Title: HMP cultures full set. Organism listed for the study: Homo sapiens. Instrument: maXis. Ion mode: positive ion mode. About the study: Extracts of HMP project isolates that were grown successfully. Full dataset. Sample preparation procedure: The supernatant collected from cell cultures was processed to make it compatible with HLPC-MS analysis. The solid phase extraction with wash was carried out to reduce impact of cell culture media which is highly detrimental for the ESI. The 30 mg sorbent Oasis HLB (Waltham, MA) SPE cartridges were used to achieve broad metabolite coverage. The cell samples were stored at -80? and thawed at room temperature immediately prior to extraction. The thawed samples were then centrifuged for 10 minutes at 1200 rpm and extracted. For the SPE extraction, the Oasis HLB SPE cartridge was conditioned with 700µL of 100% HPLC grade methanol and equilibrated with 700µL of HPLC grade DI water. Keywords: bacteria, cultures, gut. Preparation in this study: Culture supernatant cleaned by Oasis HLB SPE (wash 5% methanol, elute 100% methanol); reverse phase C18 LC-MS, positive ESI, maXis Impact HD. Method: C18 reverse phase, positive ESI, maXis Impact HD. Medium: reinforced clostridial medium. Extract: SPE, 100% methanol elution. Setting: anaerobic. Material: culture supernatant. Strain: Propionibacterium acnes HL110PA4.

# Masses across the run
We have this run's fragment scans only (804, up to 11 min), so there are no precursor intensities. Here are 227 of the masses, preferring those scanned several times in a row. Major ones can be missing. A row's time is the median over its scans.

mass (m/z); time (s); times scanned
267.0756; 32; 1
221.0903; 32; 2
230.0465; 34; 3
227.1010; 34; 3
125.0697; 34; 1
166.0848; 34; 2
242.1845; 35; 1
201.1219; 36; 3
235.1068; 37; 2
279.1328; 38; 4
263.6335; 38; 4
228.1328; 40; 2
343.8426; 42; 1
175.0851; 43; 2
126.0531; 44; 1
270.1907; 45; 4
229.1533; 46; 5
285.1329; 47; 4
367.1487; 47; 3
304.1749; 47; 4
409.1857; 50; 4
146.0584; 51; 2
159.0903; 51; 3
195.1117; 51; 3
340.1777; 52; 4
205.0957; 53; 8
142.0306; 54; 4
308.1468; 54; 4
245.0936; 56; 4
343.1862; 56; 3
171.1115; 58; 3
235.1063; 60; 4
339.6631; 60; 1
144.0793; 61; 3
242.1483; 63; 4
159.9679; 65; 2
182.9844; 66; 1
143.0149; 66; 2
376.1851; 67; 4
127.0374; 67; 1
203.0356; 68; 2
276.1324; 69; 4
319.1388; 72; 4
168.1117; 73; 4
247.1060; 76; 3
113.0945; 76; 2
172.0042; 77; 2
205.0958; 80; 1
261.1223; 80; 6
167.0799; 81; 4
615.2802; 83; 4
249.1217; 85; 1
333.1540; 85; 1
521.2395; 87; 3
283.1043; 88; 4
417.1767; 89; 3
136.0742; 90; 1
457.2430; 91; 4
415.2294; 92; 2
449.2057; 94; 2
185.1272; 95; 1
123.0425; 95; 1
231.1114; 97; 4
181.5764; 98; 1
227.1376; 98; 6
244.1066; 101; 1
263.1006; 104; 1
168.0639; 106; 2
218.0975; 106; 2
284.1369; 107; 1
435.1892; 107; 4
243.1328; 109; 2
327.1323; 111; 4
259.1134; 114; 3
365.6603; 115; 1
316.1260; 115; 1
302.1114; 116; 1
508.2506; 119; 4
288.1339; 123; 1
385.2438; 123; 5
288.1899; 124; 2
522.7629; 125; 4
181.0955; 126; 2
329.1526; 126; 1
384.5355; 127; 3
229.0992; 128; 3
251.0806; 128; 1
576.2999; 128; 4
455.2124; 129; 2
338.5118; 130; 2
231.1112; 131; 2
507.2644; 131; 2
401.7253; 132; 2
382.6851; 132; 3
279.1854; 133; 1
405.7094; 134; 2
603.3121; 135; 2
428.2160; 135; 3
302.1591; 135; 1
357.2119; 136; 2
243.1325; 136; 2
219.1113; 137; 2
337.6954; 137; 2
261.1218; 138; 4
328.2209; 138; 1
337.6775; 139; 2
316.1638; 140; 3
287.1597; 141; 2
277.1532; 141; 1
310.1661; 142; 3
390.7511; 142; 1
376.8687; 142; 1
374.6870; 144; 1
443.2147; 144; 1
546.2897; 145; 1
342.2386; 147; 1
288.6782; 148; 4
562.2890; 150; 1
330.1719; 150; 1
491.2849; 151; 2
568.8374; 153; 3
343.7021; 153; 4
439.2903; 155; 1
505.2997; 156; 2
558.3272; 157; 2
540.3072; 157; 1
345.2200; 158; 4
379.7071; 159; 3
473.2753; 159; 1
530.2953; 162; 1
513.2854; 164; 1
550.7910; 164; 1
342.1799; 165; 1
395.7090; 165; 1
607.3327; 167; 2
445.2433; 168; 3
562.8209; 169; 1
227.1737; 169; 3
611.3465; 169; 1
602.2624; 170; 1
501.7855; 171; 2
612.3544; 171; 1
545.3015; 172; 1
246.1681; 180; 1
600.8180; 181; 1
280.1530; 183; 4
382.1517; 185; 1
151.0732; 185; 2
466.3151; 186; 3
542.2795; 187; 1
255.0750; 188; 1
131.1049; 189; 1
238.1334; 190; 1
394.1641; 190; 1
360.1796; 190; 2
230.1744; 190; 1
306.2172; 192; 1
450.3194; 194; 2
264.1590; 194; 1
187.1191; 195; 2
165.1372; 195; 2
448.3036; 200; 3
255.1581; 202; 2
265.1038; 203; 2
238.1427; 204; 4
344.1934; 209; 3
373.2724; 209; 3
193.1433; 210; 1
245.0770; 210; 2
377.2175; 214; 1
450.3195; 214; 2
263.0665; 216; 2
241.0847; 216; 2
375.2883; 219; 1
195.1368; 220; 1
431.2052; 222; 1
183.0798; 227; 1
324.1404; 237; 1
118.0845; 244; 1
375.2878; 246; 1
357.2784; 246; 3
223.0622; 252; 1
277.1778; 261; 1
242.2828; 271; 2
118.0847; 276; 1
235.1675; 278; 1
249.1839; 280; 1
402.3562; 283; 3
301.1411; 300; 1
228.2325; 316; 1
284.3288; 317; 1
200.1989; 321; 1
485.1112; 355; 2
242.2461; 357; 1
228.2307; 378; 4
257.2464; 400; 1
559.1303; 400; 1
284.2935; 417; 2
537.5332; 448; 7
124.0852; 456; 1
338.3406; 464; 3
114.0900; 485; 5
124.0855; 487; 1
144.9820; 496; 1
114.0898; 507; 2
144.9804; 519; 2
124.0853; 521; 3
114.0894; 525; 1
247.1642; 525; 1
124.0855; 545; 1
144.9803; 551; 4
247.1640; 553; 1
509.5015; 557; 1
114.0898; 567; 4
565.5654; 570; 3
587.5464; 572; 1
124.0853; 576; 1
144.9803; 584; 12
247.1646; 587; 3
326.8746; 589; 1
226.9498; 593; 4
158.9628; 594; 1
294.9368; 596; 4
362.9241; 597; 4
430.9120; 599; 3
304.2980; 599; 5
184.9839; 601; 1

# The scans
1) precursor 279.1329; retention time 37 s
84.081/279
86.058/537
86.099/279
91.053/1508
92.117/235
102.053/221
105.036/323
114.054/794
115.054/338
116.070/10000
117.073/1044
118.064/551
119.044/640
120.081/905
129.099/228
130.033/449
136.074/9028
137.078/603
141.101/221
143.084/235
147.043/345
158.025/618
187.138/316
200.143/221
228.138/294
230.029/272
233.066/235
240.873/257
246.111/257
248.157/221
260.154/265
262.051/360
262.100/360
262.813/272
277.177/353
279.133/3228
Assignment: Formula C14H18N2O4, ion [M+H]+. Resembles tyrosyl-proline (NC(Cc1ccc(O)cc1)C(=O)N1CCCC1C(=O)O) but not peak for peak; possibly an isomer. Class: Carboxylic acids and derivatives.

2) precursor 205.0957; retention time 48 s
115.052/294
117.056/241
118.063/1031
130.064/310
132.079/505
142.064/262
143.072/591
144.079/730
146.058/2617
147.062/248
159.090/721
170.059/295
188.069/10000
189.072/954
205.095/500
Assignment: Assigned ions: 188.069 C11H10NO2+, 146.058 C9H8NO+. Neutral formula C11H12N2O2 ([M+H]+); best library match Tryptophan, SMILES NC(Cc1c[nH]c2ccccc12)C(=O)O. The isomer O=C(O)CNCc1c[nH]c2ccccc12 fits about as well. Compound class: Organoheterocyclic compounds > Indoles and derivatives.

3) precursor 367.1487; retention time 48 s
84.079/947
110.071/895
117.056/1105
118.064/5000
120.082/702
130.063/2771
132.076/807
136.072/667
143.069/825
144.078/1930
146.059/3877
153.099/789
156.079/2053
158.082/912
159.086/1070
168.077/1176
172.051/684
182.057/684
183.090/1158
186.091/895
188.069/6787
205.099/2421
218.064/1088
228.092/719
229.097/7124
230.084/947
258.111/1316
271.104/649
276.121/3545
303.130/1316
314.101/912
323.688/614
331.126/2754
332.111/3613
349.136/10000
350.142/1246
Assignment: Likely 1-beta-D-Glucopyranosyl-L-tryptophan, NC(Cc1cn(C2OC(CO)C(O)C(O)C2O)c2ccccc12)C(=O)O or a close isomer (C17H22N2O7, [M+H]+).

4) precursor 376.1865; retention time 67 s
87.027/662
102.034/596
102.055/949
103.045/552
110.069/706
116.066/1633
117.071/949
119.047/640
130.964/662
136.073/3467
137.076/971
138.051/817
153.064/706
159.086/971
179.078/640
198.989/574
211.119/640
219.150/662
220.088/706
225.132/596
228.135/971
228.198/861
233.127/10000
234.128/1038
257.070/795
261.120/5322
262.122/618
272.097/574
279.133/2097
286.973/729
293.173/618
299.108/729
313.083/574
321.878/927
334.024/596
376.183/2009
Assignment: Tentatively Pro-Tyr-Pro, O=C(NC(Cc1ccc(O)cc1)C(=O)N1CCCC1C(=O)O)C1CCCN1 or a related isomer (C19H25N3O5, [M+H]+).

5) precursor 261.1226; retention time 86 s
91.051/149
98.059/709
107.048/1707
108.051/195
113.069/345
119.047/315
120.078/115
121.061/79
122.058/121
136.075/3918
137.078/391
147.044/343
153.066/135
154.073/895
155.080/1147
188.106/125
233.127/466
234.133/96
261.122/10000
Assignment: Tentative: cyclo(tyrosyl-prolyl) (C14H16N2O3, [M+H]+), O=C1C(Cc2ccc(O)cc2)N=C(O)C2CCCN12, or a close isomer. Belongs to Organic acids and derivatives / Carboxylic acids and derivatives.

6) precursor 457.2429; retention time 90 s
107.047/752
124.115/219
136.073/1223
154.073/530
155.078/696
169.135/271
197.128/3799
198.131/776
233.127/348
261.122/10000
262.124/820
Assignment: Assigned ions: 261.122 C14H17N2O3+, 197.128 C10H17N2O2+. Tentatively Mabetailiamide, CC(C)C1NC(=O)C2CCCN2C(=O)C(Cc2ccc(O)cc2)NC(=O)C2CCCN2C1=O or a related isomer (C24H32N4O5, [M+H]+). Class: Carboxylic acids and derivatives.

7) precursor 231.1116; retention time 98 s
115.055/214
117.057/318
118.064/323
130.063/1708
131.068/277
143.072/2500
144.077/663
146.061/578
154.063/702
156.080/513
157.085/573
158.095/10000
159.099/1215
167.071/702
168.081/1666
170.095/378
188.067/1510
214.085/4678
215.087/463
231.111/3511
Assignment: [M+H]+, C13H14N2O2, CC1NC(C(=O)O)Cc2c1[nH]c1ccccc21, Tetrahydroharman-3-carboxylic acid [level 2]. Belongs to Alkaloids and derivatives > Harmala alkaloids.

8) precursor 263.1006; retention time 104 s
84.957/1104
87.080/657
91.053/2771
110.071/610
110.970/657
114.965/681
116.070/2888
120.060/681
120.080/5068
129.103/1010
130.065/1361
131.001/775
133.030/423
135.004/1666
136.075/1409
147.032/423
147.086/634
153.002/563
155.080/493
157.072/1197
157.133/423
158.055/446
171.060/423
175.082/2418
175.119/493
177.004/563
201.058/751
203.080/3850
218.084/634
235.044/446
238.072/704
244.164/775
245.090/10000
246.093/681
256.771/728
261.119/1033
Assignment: Tentatively O=C(O)CC1NC(=O)C(Cc2ccccc2)NC1=O or a related isomer (C13H14N2O4, [M+H]+). Class: Carboxylic acids and derivatives.

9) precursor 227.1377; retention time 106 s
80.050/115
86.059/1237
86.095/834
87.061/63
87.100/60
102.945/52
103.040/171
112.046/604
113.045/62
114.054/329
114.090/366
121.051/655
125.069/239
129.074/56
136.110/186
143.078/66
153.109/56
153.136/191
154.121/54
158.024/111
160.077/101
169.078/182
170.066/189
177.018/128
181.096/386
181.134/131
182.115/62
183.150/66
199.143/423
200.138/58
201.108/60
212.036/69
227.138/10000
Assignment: Assigned product ions: 199.143 C10H19N2O2+, 181.134 C10H17N2O+, 181.096 C9H13N2O2+, 114.090 C6H12NO+, 114.054 C5H8NO2+, 86.059 C4H8NO+. C11H19N2O3+; most likely C11H18N2O3 as [M+H]+. No structure assigned. Class: Carboxylic acids and derivatives.
Chance of each structure for C11H18N2O3 [M+H]+: cyclo(L-Leu-L-4-Hyp), CC(C)CC1NC(=O)C2CC(O)CN2C1=O, p=0.16; CCC(C)C1NC(=O)C2CC(O)CN2C1=O, p=0.13; CC(C)CC1NC(=O)C2C(O)CCN2C1=O, p=0.10; CCC(C)C1NC(=O)C2C(O)CCN2C1=O, p=0.09; CCC(C)C1NC(=O)C2CCC(O)N2C1=O, p=0.05; none of these, p=0.47

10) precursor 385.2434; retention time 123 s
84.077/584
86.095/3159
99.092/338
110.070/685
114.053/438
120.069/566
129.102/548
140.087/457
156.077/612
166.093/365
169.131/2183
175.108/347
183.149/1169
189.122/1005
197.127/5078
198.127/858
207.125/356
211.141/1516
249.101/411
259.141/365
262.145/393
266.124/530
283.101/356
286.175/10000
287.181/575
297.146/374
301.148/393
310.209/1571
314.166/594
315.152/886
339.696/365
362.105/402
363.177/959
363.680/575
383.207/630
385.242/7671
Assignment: Fragment formulas: 310.209 C16H28N3O3+, 286.175 C13H24N3O4+, 211.141 C6H19N4O4+, 197.127 C10H17N2O2+. C18H33N4O5+; most likely C18H32N4O5 as [M+H]+. No structure assigned. Class: Polypeptides.
Chance of each structure for C18H32N4O5 [M+H]+: CC(C)CC(NC(=O)C1CCCN1C(=O)C(N)C(C)C)C(=O)NCC(=O)O (in silico), p=0.15; CCC(C)C(NC(=O)C1CCCN1C(=O)C(N)C(C)C)C(=O)NCC(=O)O (in silico), p=0.04; none of these, p=0.81

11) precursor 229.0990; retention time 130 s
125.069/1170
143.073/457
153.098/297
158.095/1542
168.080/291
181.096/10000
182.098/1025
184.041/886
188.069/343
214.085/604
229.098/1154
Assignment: Tentatively cyclo(methionylpropyl), CSCCC1NC(=O)C2CCCN2C1=O or a related isomer (C10H16N2O2S, [M+H]+). Class: Carboxylic acids and derivatives.

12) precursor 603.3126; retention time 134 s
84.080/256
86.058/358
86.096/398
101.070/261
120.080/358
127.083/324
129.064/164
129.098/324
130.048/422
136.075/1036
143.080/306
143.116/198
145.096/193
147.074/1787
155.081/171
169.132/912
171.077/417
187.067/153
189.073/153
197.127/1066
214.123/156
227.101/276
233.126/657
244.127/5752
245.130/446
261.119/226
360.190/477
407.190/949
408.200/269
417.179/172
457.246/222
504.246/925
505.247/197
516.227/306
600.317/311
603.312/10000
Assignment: Likely CC(C)C(N)C(=O)N1CCCC1C(=O)NC(Cc1ccc(O)cc1)C(=O)N1CCCC1C(=O)NC(CCC(N)=O)C(=O)O or a close isomer (C29H42N6O8, [M+H]+). Class: Polypeptides.

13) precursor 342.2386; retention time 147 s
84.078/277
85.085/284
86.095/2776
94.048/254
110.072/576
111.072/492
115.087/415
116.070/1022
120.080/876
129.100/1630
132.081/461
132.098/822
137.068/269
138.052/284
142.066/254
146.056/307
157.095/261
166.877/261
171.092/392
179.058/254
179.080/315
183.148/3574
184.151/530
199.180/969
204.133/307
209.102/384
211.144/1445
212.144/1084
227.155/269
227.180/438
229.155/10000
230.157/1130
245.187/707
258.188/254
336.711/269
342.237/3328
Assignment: Assigned ions: 229.155 C11H21N2O3+, 212.144 C15H18N+, 211.144 C11H19N2O2+, 199.180 C11H23N2O+, 183.148 C10H19N2O+, 116.070 C5H10NO2+. Tentatively diprotin A, CCC(C)C(N)C(=O)N1CCCC1C(=O)NC(C(=O)O)C(C)CC or a related isomer (C17H31N3O4, [M+H]+).
Chance of each structure for C17H31N3O4 [M+H]+: diprotin A, CCC(C)C(N)C(=O)N1CCCC1C(=O)NC(C(=O)O)C(C)CC, p=0.15; none of these, p=0.85

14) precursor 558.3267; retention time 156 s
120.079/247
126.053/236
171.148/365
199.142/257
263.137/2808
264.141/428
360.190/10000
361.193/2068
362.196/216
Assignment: Likely CC(C)C(N)C(=O)NC(C(=O)N1CCCC1C(=O)N1CCCC1C(=O)NC(Cc1ccccc1)C(=O)O)C(C)C or a close isomer (C29H43N5O6, [M+H]+). Class: Polypeptides.

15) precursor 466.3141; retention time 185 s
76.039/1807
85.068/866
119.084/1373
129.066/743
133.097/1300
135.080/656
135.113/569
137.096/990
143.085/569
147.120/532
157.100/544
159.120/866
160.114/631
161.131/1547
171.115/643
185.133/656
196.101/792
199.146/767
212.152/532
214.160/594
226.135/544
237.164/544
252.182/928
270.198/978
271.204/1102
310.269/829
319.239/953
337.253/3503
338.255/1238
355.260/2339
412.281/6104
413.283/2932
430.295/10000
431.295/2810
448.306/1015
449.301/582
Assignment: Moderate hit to glycohyocholic acid, CC(CCC(=O)NCC(=O)O)C1CCC2C3C(O)C(O)C4CC(O)CCC4(C)C3CCC12C; C26H43NO6 as [M+H]+. The formula is firmer than the structure. Belongs to Lipids and lipid-like molecules / Steroids and steroid derivatives.

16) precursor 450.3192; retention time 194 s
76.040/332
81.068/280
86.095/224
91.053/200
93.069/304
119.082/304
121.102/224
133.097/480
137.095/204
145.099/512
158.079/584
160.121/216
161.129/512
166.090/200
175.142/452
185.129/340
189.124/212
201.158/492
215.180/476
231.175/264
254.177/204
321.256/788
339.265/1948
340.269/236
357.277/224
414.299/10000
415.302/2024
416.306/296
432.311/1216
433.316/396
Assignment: Neutral losses: H2O (water) to 432.311, H4O2 (two waters) to 414.299. Level 3: C26H43NO5 | [M+H]+ | Glycoursodeoxycholic acid or isomer | CC(CCC(=O)NCC(=O)O)C1CCC2C3C(O)CC4CC(O)CCC4(C)C3CCC12C The spectrum does not separate it from Glycohyodeoxycholic acid (CC(CCC(=O)NCC(=O)O)C1CCC2C3CC(O)C4CC(O)CCC4(C)C3CCC12C). (Steroids and steroid derivatives)

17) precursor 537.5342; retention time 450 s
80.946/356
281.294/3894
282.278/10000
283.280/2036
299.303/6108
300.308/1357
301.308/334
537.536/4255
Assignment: Tentatively N-[2-(hexadecanoylamino)ethyl]hexadecanamide, CCCCCCCCCCCCCCCC(=O)NCCNC(=O)CCCCCCCCCCCCCCC or a related isomer (C34H68N2O2, [M+H]+). Class: Fatty Acyls.

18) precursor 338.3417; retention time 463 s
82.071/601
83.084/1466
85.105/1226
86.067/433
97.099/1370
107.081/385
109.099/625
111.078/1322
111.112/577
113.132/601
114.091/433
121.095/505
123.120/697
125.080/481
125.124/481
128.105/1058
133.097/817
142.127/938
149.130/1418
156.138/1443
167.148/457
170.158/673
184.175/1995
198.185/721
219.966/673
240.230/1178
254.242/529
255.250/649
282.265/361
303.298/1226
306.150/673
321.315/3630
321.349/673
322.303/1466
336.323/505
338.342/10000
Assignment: Likely the lipid FA 22:1 amide (C22H43NO, [M+H]+).

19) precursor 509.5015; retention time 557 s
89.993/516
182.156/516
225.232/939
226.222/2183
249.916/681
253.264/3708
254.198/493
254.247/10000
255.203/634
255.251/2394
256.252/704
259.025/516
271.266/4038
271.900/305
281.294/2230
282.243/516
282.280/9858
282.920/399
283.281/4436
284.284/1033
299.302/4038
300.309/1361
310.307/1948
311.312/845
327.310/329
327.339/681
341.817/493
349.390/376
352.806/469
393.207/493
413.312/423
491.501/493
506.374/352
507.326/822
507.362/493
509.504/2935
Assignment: Tentatively N-[2-(tetradecanoylamino)ethyl]hexadecanamide, CCCCCCCCCCCCCCCC(=O)NCCNC(=O)CCCCCCCCCCCCC or a related isomer (C32H64N2O2, [M+H]+). A better scan would help confirm this.

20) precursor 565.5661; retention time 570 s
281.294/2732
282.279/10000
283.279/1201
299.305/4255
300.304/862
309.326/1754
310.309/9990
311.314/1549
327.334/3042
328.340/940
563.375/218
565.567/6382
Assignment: Fragment formulas: 327.334 C20H43N2O+, 310.309 C20H40NO+, 299.305 C18H39N2O+, 282.279 C18H36NO+. Likely N-[2-(hexadecanoylamino)ethyl]octadecanamide, CCCCCCCCCCCCCCCCCC(=O)NCCNC(=O)CCCCCCCCCCCCCCC or a close isomer (C36H72N2O2, [M+H]+). Class: Fatty Acyls.

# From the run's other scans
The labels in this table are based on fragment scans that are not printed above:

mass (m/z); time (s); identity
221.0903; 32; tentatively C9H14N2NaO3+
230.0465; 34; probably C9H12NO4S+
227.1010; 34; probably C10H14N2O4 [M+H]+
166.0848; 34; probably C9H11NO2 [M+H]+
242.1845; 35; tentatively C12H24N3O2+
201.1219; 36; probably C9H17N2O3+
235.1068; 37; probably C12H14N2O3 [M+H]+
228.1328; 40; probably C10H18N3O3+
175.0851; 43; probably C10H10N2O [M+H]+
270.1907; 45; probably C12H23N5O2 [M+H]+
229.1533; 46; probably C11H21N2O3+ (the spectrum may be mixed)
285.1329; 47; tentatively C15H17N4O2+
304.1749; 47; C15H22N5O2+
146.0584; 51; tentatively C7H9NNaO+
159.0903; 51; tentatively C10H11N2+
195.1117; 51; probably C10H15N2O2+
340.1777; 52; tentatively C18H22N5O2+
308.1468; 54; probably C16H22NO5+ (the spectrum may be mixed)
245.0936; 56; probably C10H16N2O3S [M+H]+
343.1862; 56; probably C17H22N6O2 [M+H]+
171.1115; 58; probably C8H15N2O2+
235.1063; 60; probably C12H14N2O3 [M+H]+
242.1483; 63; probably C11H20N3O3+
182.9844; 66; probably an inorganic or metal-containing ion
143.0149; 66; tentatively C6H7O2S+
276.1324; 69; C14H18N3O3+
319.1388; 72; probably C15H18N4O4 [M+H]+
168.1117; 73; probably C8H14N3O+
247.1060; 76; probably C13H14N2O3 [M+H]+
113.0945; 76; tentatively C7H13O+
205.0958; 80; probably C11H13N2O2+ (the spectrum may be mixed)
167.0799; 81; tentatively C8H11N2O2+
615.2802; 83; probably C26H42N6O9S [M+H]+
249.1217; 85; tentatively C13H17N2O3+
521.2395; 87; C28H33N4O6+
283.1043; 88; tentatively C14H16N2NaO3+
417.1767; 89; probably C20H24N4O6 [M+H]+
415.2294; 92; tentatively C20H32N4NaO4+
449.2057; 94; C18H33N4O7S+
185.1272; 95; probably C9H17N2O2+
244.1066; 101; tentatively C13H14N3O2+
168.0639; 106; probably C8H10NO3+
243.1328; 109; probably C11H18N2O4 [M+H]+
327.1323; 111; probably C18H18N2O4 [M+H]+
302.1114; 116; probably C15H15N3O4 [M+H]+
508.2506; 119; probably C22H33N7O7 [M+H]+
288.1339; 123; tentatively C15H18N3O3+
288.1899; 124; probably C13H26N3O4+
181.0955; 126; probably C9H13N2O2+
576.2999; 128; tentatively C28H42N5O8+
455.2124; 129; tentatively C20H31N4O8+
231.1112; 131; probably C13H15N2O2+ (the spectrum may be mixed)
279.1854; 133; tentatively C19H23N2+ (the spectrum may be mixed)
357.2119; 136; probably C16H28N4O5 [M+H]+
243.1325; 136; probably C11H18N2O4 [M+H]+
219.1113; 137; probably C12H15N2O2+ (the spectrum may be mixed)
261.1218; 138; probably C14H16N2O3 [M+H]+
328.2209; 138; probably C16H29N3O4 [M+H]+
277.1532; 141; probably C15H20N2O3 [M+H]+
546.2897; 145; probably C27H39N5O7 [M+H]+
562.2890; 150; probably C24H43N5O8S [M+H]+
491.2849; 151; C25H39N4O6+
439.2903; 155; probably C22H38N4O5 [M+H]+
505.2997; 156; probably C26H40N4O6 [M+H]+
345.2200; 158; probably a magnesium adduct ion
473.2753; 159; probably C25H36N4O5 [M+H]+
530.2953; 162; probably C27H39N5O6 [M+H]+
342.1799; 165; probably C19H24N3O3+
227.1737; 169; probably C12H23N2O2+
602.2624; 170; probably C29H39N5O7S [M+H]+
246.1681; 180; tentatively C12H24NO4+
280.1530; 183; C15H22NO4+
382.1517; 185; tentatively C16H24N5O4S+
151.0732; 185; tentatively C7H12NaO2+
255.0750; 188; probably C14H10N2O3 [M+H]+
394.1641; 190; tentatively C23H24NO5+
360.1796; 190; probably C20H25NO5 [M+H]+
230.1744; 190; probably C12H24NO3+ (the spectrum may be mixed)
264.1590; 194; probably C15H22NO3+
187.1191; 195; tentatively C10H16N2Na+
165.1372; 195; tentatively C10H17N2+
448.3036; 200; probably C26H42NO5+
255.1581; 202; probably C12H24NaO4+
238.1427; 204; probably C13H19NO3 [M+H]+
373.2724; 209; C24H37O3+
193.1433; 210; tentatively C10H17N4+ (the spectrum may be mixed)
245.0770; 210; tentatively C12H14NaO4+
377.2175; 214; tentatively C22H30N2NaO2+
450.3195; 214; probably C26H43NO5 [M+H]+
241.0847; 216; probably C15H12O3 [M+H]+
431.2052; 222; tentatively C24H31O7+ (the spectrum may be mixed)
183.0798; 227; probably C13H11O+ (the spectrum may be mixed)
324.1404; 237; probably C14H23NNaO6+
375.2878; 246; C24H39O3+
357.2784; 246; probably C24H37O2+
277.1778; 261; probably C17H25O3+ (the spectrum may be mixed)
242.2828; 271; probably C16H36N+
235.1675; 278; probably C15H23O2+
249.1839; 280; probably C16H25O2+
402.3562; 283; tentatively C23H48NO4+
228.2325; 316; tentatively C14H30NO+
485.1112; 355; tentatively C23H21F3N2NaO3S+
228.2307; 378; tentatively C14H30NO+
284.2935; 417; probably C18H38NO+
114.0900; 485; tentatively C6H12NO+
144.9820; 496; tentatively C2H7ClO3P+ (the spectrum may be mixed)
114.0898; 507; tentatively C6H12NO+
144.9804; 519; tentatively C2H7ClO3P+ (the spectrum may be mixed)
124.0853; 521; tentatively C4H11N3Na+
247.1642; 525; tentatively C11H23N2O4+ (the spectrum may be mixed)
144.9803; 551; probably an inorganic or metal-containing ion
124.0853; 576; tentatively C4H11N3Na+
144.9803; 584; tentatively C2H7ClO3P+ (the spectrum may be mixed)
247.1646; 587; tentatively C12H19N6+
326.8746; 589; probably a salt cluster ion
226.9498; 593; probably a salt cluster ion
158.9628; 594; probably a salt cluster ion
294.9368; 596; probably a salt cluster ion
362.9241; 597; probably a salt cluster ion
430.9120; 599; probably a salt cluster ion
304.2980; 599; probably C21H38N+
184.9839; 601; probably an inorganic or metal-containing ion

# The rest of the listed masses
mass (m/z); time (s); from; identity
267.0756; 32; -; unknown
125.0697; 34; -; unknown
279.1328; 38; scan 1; tentatively tyrosyl-proline or an isomer, C14H18N2O4 [M+H]+
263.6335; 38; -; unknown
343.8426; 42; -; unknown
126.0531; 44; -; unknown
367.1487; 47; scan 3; likely 1-beta-D-Glucopyranosyl-L-tryptophan or an isomer, C17H22N2O7 [M+H]+
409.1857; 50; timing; probably [2M+H]+ of the molecule that gives 205.0957 (putatively Tryptophan or an isomer)
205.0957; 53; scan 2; putatively Tryptophan or an isomer, C11H12N2O2 [M+H]+
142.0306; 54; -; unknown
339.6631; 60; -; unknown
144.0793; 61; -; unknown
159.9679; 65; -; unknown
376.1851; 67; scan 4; tentatively Pro-Tyr-Pro or an isomer, C19H25N3O5 [M+H]+
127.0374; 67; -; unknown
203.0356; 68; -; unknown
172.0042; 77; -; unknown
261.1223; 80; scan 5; tentatively cyclo(tyrosyl-prolyl) or an isomer, C14H16N2O3 [M+H]+
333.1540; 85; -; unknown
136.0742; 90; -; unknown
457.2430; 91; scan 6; tentatively Mabetailiamide or an isomer, C24H32N4O5 [M+H]+
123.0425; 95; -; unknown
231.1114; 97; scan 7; putatively Tetrahydroharman-3-carboxylic acid, C13H14N2O2 [M+H]+
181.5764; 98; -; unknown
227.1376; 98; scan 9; probably C11H18N2O3 [M+H]+
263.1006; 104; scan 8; tentatively O=C(O)CC1NC(=O)C(Cc2ccccc2)NC1=O or an isomer, C13H14N2O4 [M+H]+
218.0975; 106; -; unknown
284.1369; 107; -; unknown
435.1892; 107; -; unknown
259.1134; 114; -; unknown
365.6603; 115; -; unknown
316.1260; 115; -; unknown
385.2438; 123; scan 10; probably C18H32N4O5 [M+H]+
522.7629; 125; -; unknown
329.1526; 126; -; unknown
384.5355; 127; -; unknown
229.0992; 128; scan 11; tentatively cyclo(methionylpropyl) or an isomer, C10H16N2O2S [M+H]+
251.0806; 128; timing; probably [M+Na]+ of the molecule that gives 229.0992 (tentatively cyclo(methionylpropyl) or an isomer)
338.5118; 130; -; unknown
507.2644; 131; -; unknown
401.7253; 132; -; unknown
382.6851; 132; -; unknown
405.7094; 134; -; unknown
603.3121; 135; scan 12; likely CC(C)C(N)C(=O)N1CCCC1C(=O)NC(Cc1ccc(O)cc1)C(=O)N1CCCC1C(=O)NC(CCC(N)=O)C(=O)O or an isomer, C29H42N6O8 [M+H]+
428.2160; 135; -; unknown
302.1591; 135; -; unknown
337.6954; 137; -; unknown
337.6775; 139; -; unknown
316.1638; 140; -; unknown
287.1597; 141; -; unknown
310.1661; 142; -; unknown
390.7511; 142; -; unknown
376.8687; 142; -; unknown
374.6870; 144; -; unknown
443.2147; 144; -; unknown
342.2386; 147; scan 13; tentatively diprotin A or an isomer, C17H31N3O4 [M+H]+
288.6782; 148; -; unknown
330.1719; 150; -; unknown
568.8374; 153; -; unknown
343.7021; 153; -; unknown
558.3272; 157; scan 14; likely CC(C)C(N)C(=O)NC(C(=O)N1CCCC1C(=O)N1CCCC1C(=O)NC(Cc1ccccc1)C(=O)O)C(C)C or an isomer, C29H43N5O6 [M+H]+
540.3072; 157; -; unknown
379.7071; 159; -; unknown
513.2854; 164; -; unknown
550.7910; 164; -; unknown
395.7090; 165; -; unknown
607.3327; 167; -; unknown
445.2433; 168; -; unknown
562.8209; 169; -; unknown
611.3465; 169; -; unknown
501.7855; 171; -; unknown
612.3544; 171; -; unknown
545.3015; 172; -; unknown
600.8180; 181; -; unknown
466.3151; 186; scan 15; tentatively glycohyocholic acid or an isomer, C26H43NO6 [M+H]+
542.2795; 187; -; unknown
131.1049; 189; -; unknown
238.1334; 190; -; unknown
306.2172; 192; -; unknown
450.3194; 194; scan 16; tentatively Glycoursodeoxycholic acid or an isomer, C26H43NO5 [M+H]+
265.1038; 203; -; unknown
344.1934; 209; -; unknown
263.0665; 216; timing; probably [M+Na]+ of the molecule that gives 241.0847 (C15H12O3)
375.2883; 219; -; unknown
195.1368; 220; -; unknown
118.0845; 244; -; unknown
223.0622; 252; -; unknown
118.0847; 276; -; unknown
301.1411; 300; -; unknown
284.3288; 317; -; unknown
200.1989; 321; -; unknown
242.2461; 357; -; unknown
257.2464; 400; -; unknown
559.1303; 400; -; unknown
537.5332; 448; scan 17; tentatively N-[2-(hexadecanoylamino)ethyl]hexadecanamide or an isomer, C34H68N2O2 [M+H]+, usually a lab contaminant
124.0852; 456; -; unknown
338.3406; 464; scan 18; likely FA 22:1 amide, C22H43NO [M+H]+, usually a lab contaminant
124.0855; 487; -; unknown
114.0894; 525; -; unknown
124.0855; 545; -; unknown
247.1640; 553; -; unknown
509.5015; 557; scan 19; tentatively N-[2-(tetradecanoylamino)ethyl]hexadecanamide or an isomer, C32H64N2O2 [M+H]+, usually a lab contaminant
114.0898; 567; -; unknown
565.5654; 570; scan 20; likely N-[2-(hexadecanoylamino)ethyl]octadecanamide or an isomer, C36H72N2O2 [M+H]+, usually a lab contaminant
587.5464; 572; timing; probably [M+Na]+ of the molecule that gives 565.5654 (likely N-[2-(hexadecanoylamino)ethyl]octadecanamide or an isomer), usually a lab contaminant

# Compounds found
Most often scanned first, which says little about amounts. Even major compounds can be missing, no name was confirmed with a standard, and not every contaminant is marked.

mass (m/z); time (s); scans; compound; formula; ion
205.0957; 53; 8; putatively Tryptophan or an isomer; C11H12N2O2; [M+H]+
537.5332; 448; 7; tentatively N-[2-(hexadecanoylamino)ethyl]hexadecanamide or an isomer, usually a lab contaminant; C34H68N2O2; [M+H]+
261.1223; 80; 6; tentatively cyclo(tyrosyl-prolyl) or an isomer; C14H16N2O3; [M+H]+
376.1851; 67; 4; tentatively Pro-Tyr-Pro or an isomer; C19H25N3O5; [M+H]+
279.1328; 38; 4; tentatively tyrosyl-proline or an isomer; C14H18N2O4; [M+H]+
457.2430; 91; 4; tentatively Mabetailiamide or an isomer; C24H32N4O5; [M+H]+
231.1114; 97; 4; putatively Tetrahydroharman-3-carboxylic acid; C13H14N2O2; [M+H]+
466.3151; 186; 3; tentatively glycohyocholic acid or an isomer; C26H43NO6; [M+H]+
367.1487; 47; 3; likely 1-beta-D-Glucopyranosyl-L-tryptophan or an isomer; C17H22N2O7; [M+H]+
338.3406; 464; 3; likely FA 22:1 amide, usually a lab contaminant; C22H43NO; [M+H]+
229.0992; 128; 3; tentatively cyclo(methionylpropyl) or an isomer; C10H16N2O2S; [M+H]+
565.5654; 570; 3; likely N-[2-(hexadecanoylamino)ethyl]octadecanamide or an isomer, usually a lab contaminant; C36H72N2O2; [M+H]+
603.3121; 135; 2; likely CC(C)C(N)C(=O)N1CCCC1C(=O)NC(Cc1ccc(O)cc1)C(=O)N1CCCC1C(=O)NC(CCC(N)=O)C(=O)O or an isomer; C29H42N6O8; [M+H]+
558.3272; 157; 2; likely CC(C)C(N)C(=O)NC(C(=O)N1CCCC1C(=O)N1CCCC1C(=O)NC(Cc1ccccc1)C(=O)O)C(C)C or an isomer; C29H43N5O6; [M+H]+
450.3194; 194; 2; tentatively Glycoursodeoxycholic acid or an isomer; C26H43NO5; [M+H]+
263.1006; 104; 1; tentatively O=C(O)CC1NC(=O)C(Cc2ccccc2)NC1=O or an isomer; C13H14N2O4; [M+H]+
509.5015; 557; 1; tentatively N-[2-(tetradecanoylamino)ethyl]hexadecanamide or an isomer, usually a lab contaminant; C32H64N2O2; [M+H]+
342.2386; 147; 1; tentatively diprotin A or an isomer; C17H31N3O4; [M+H]+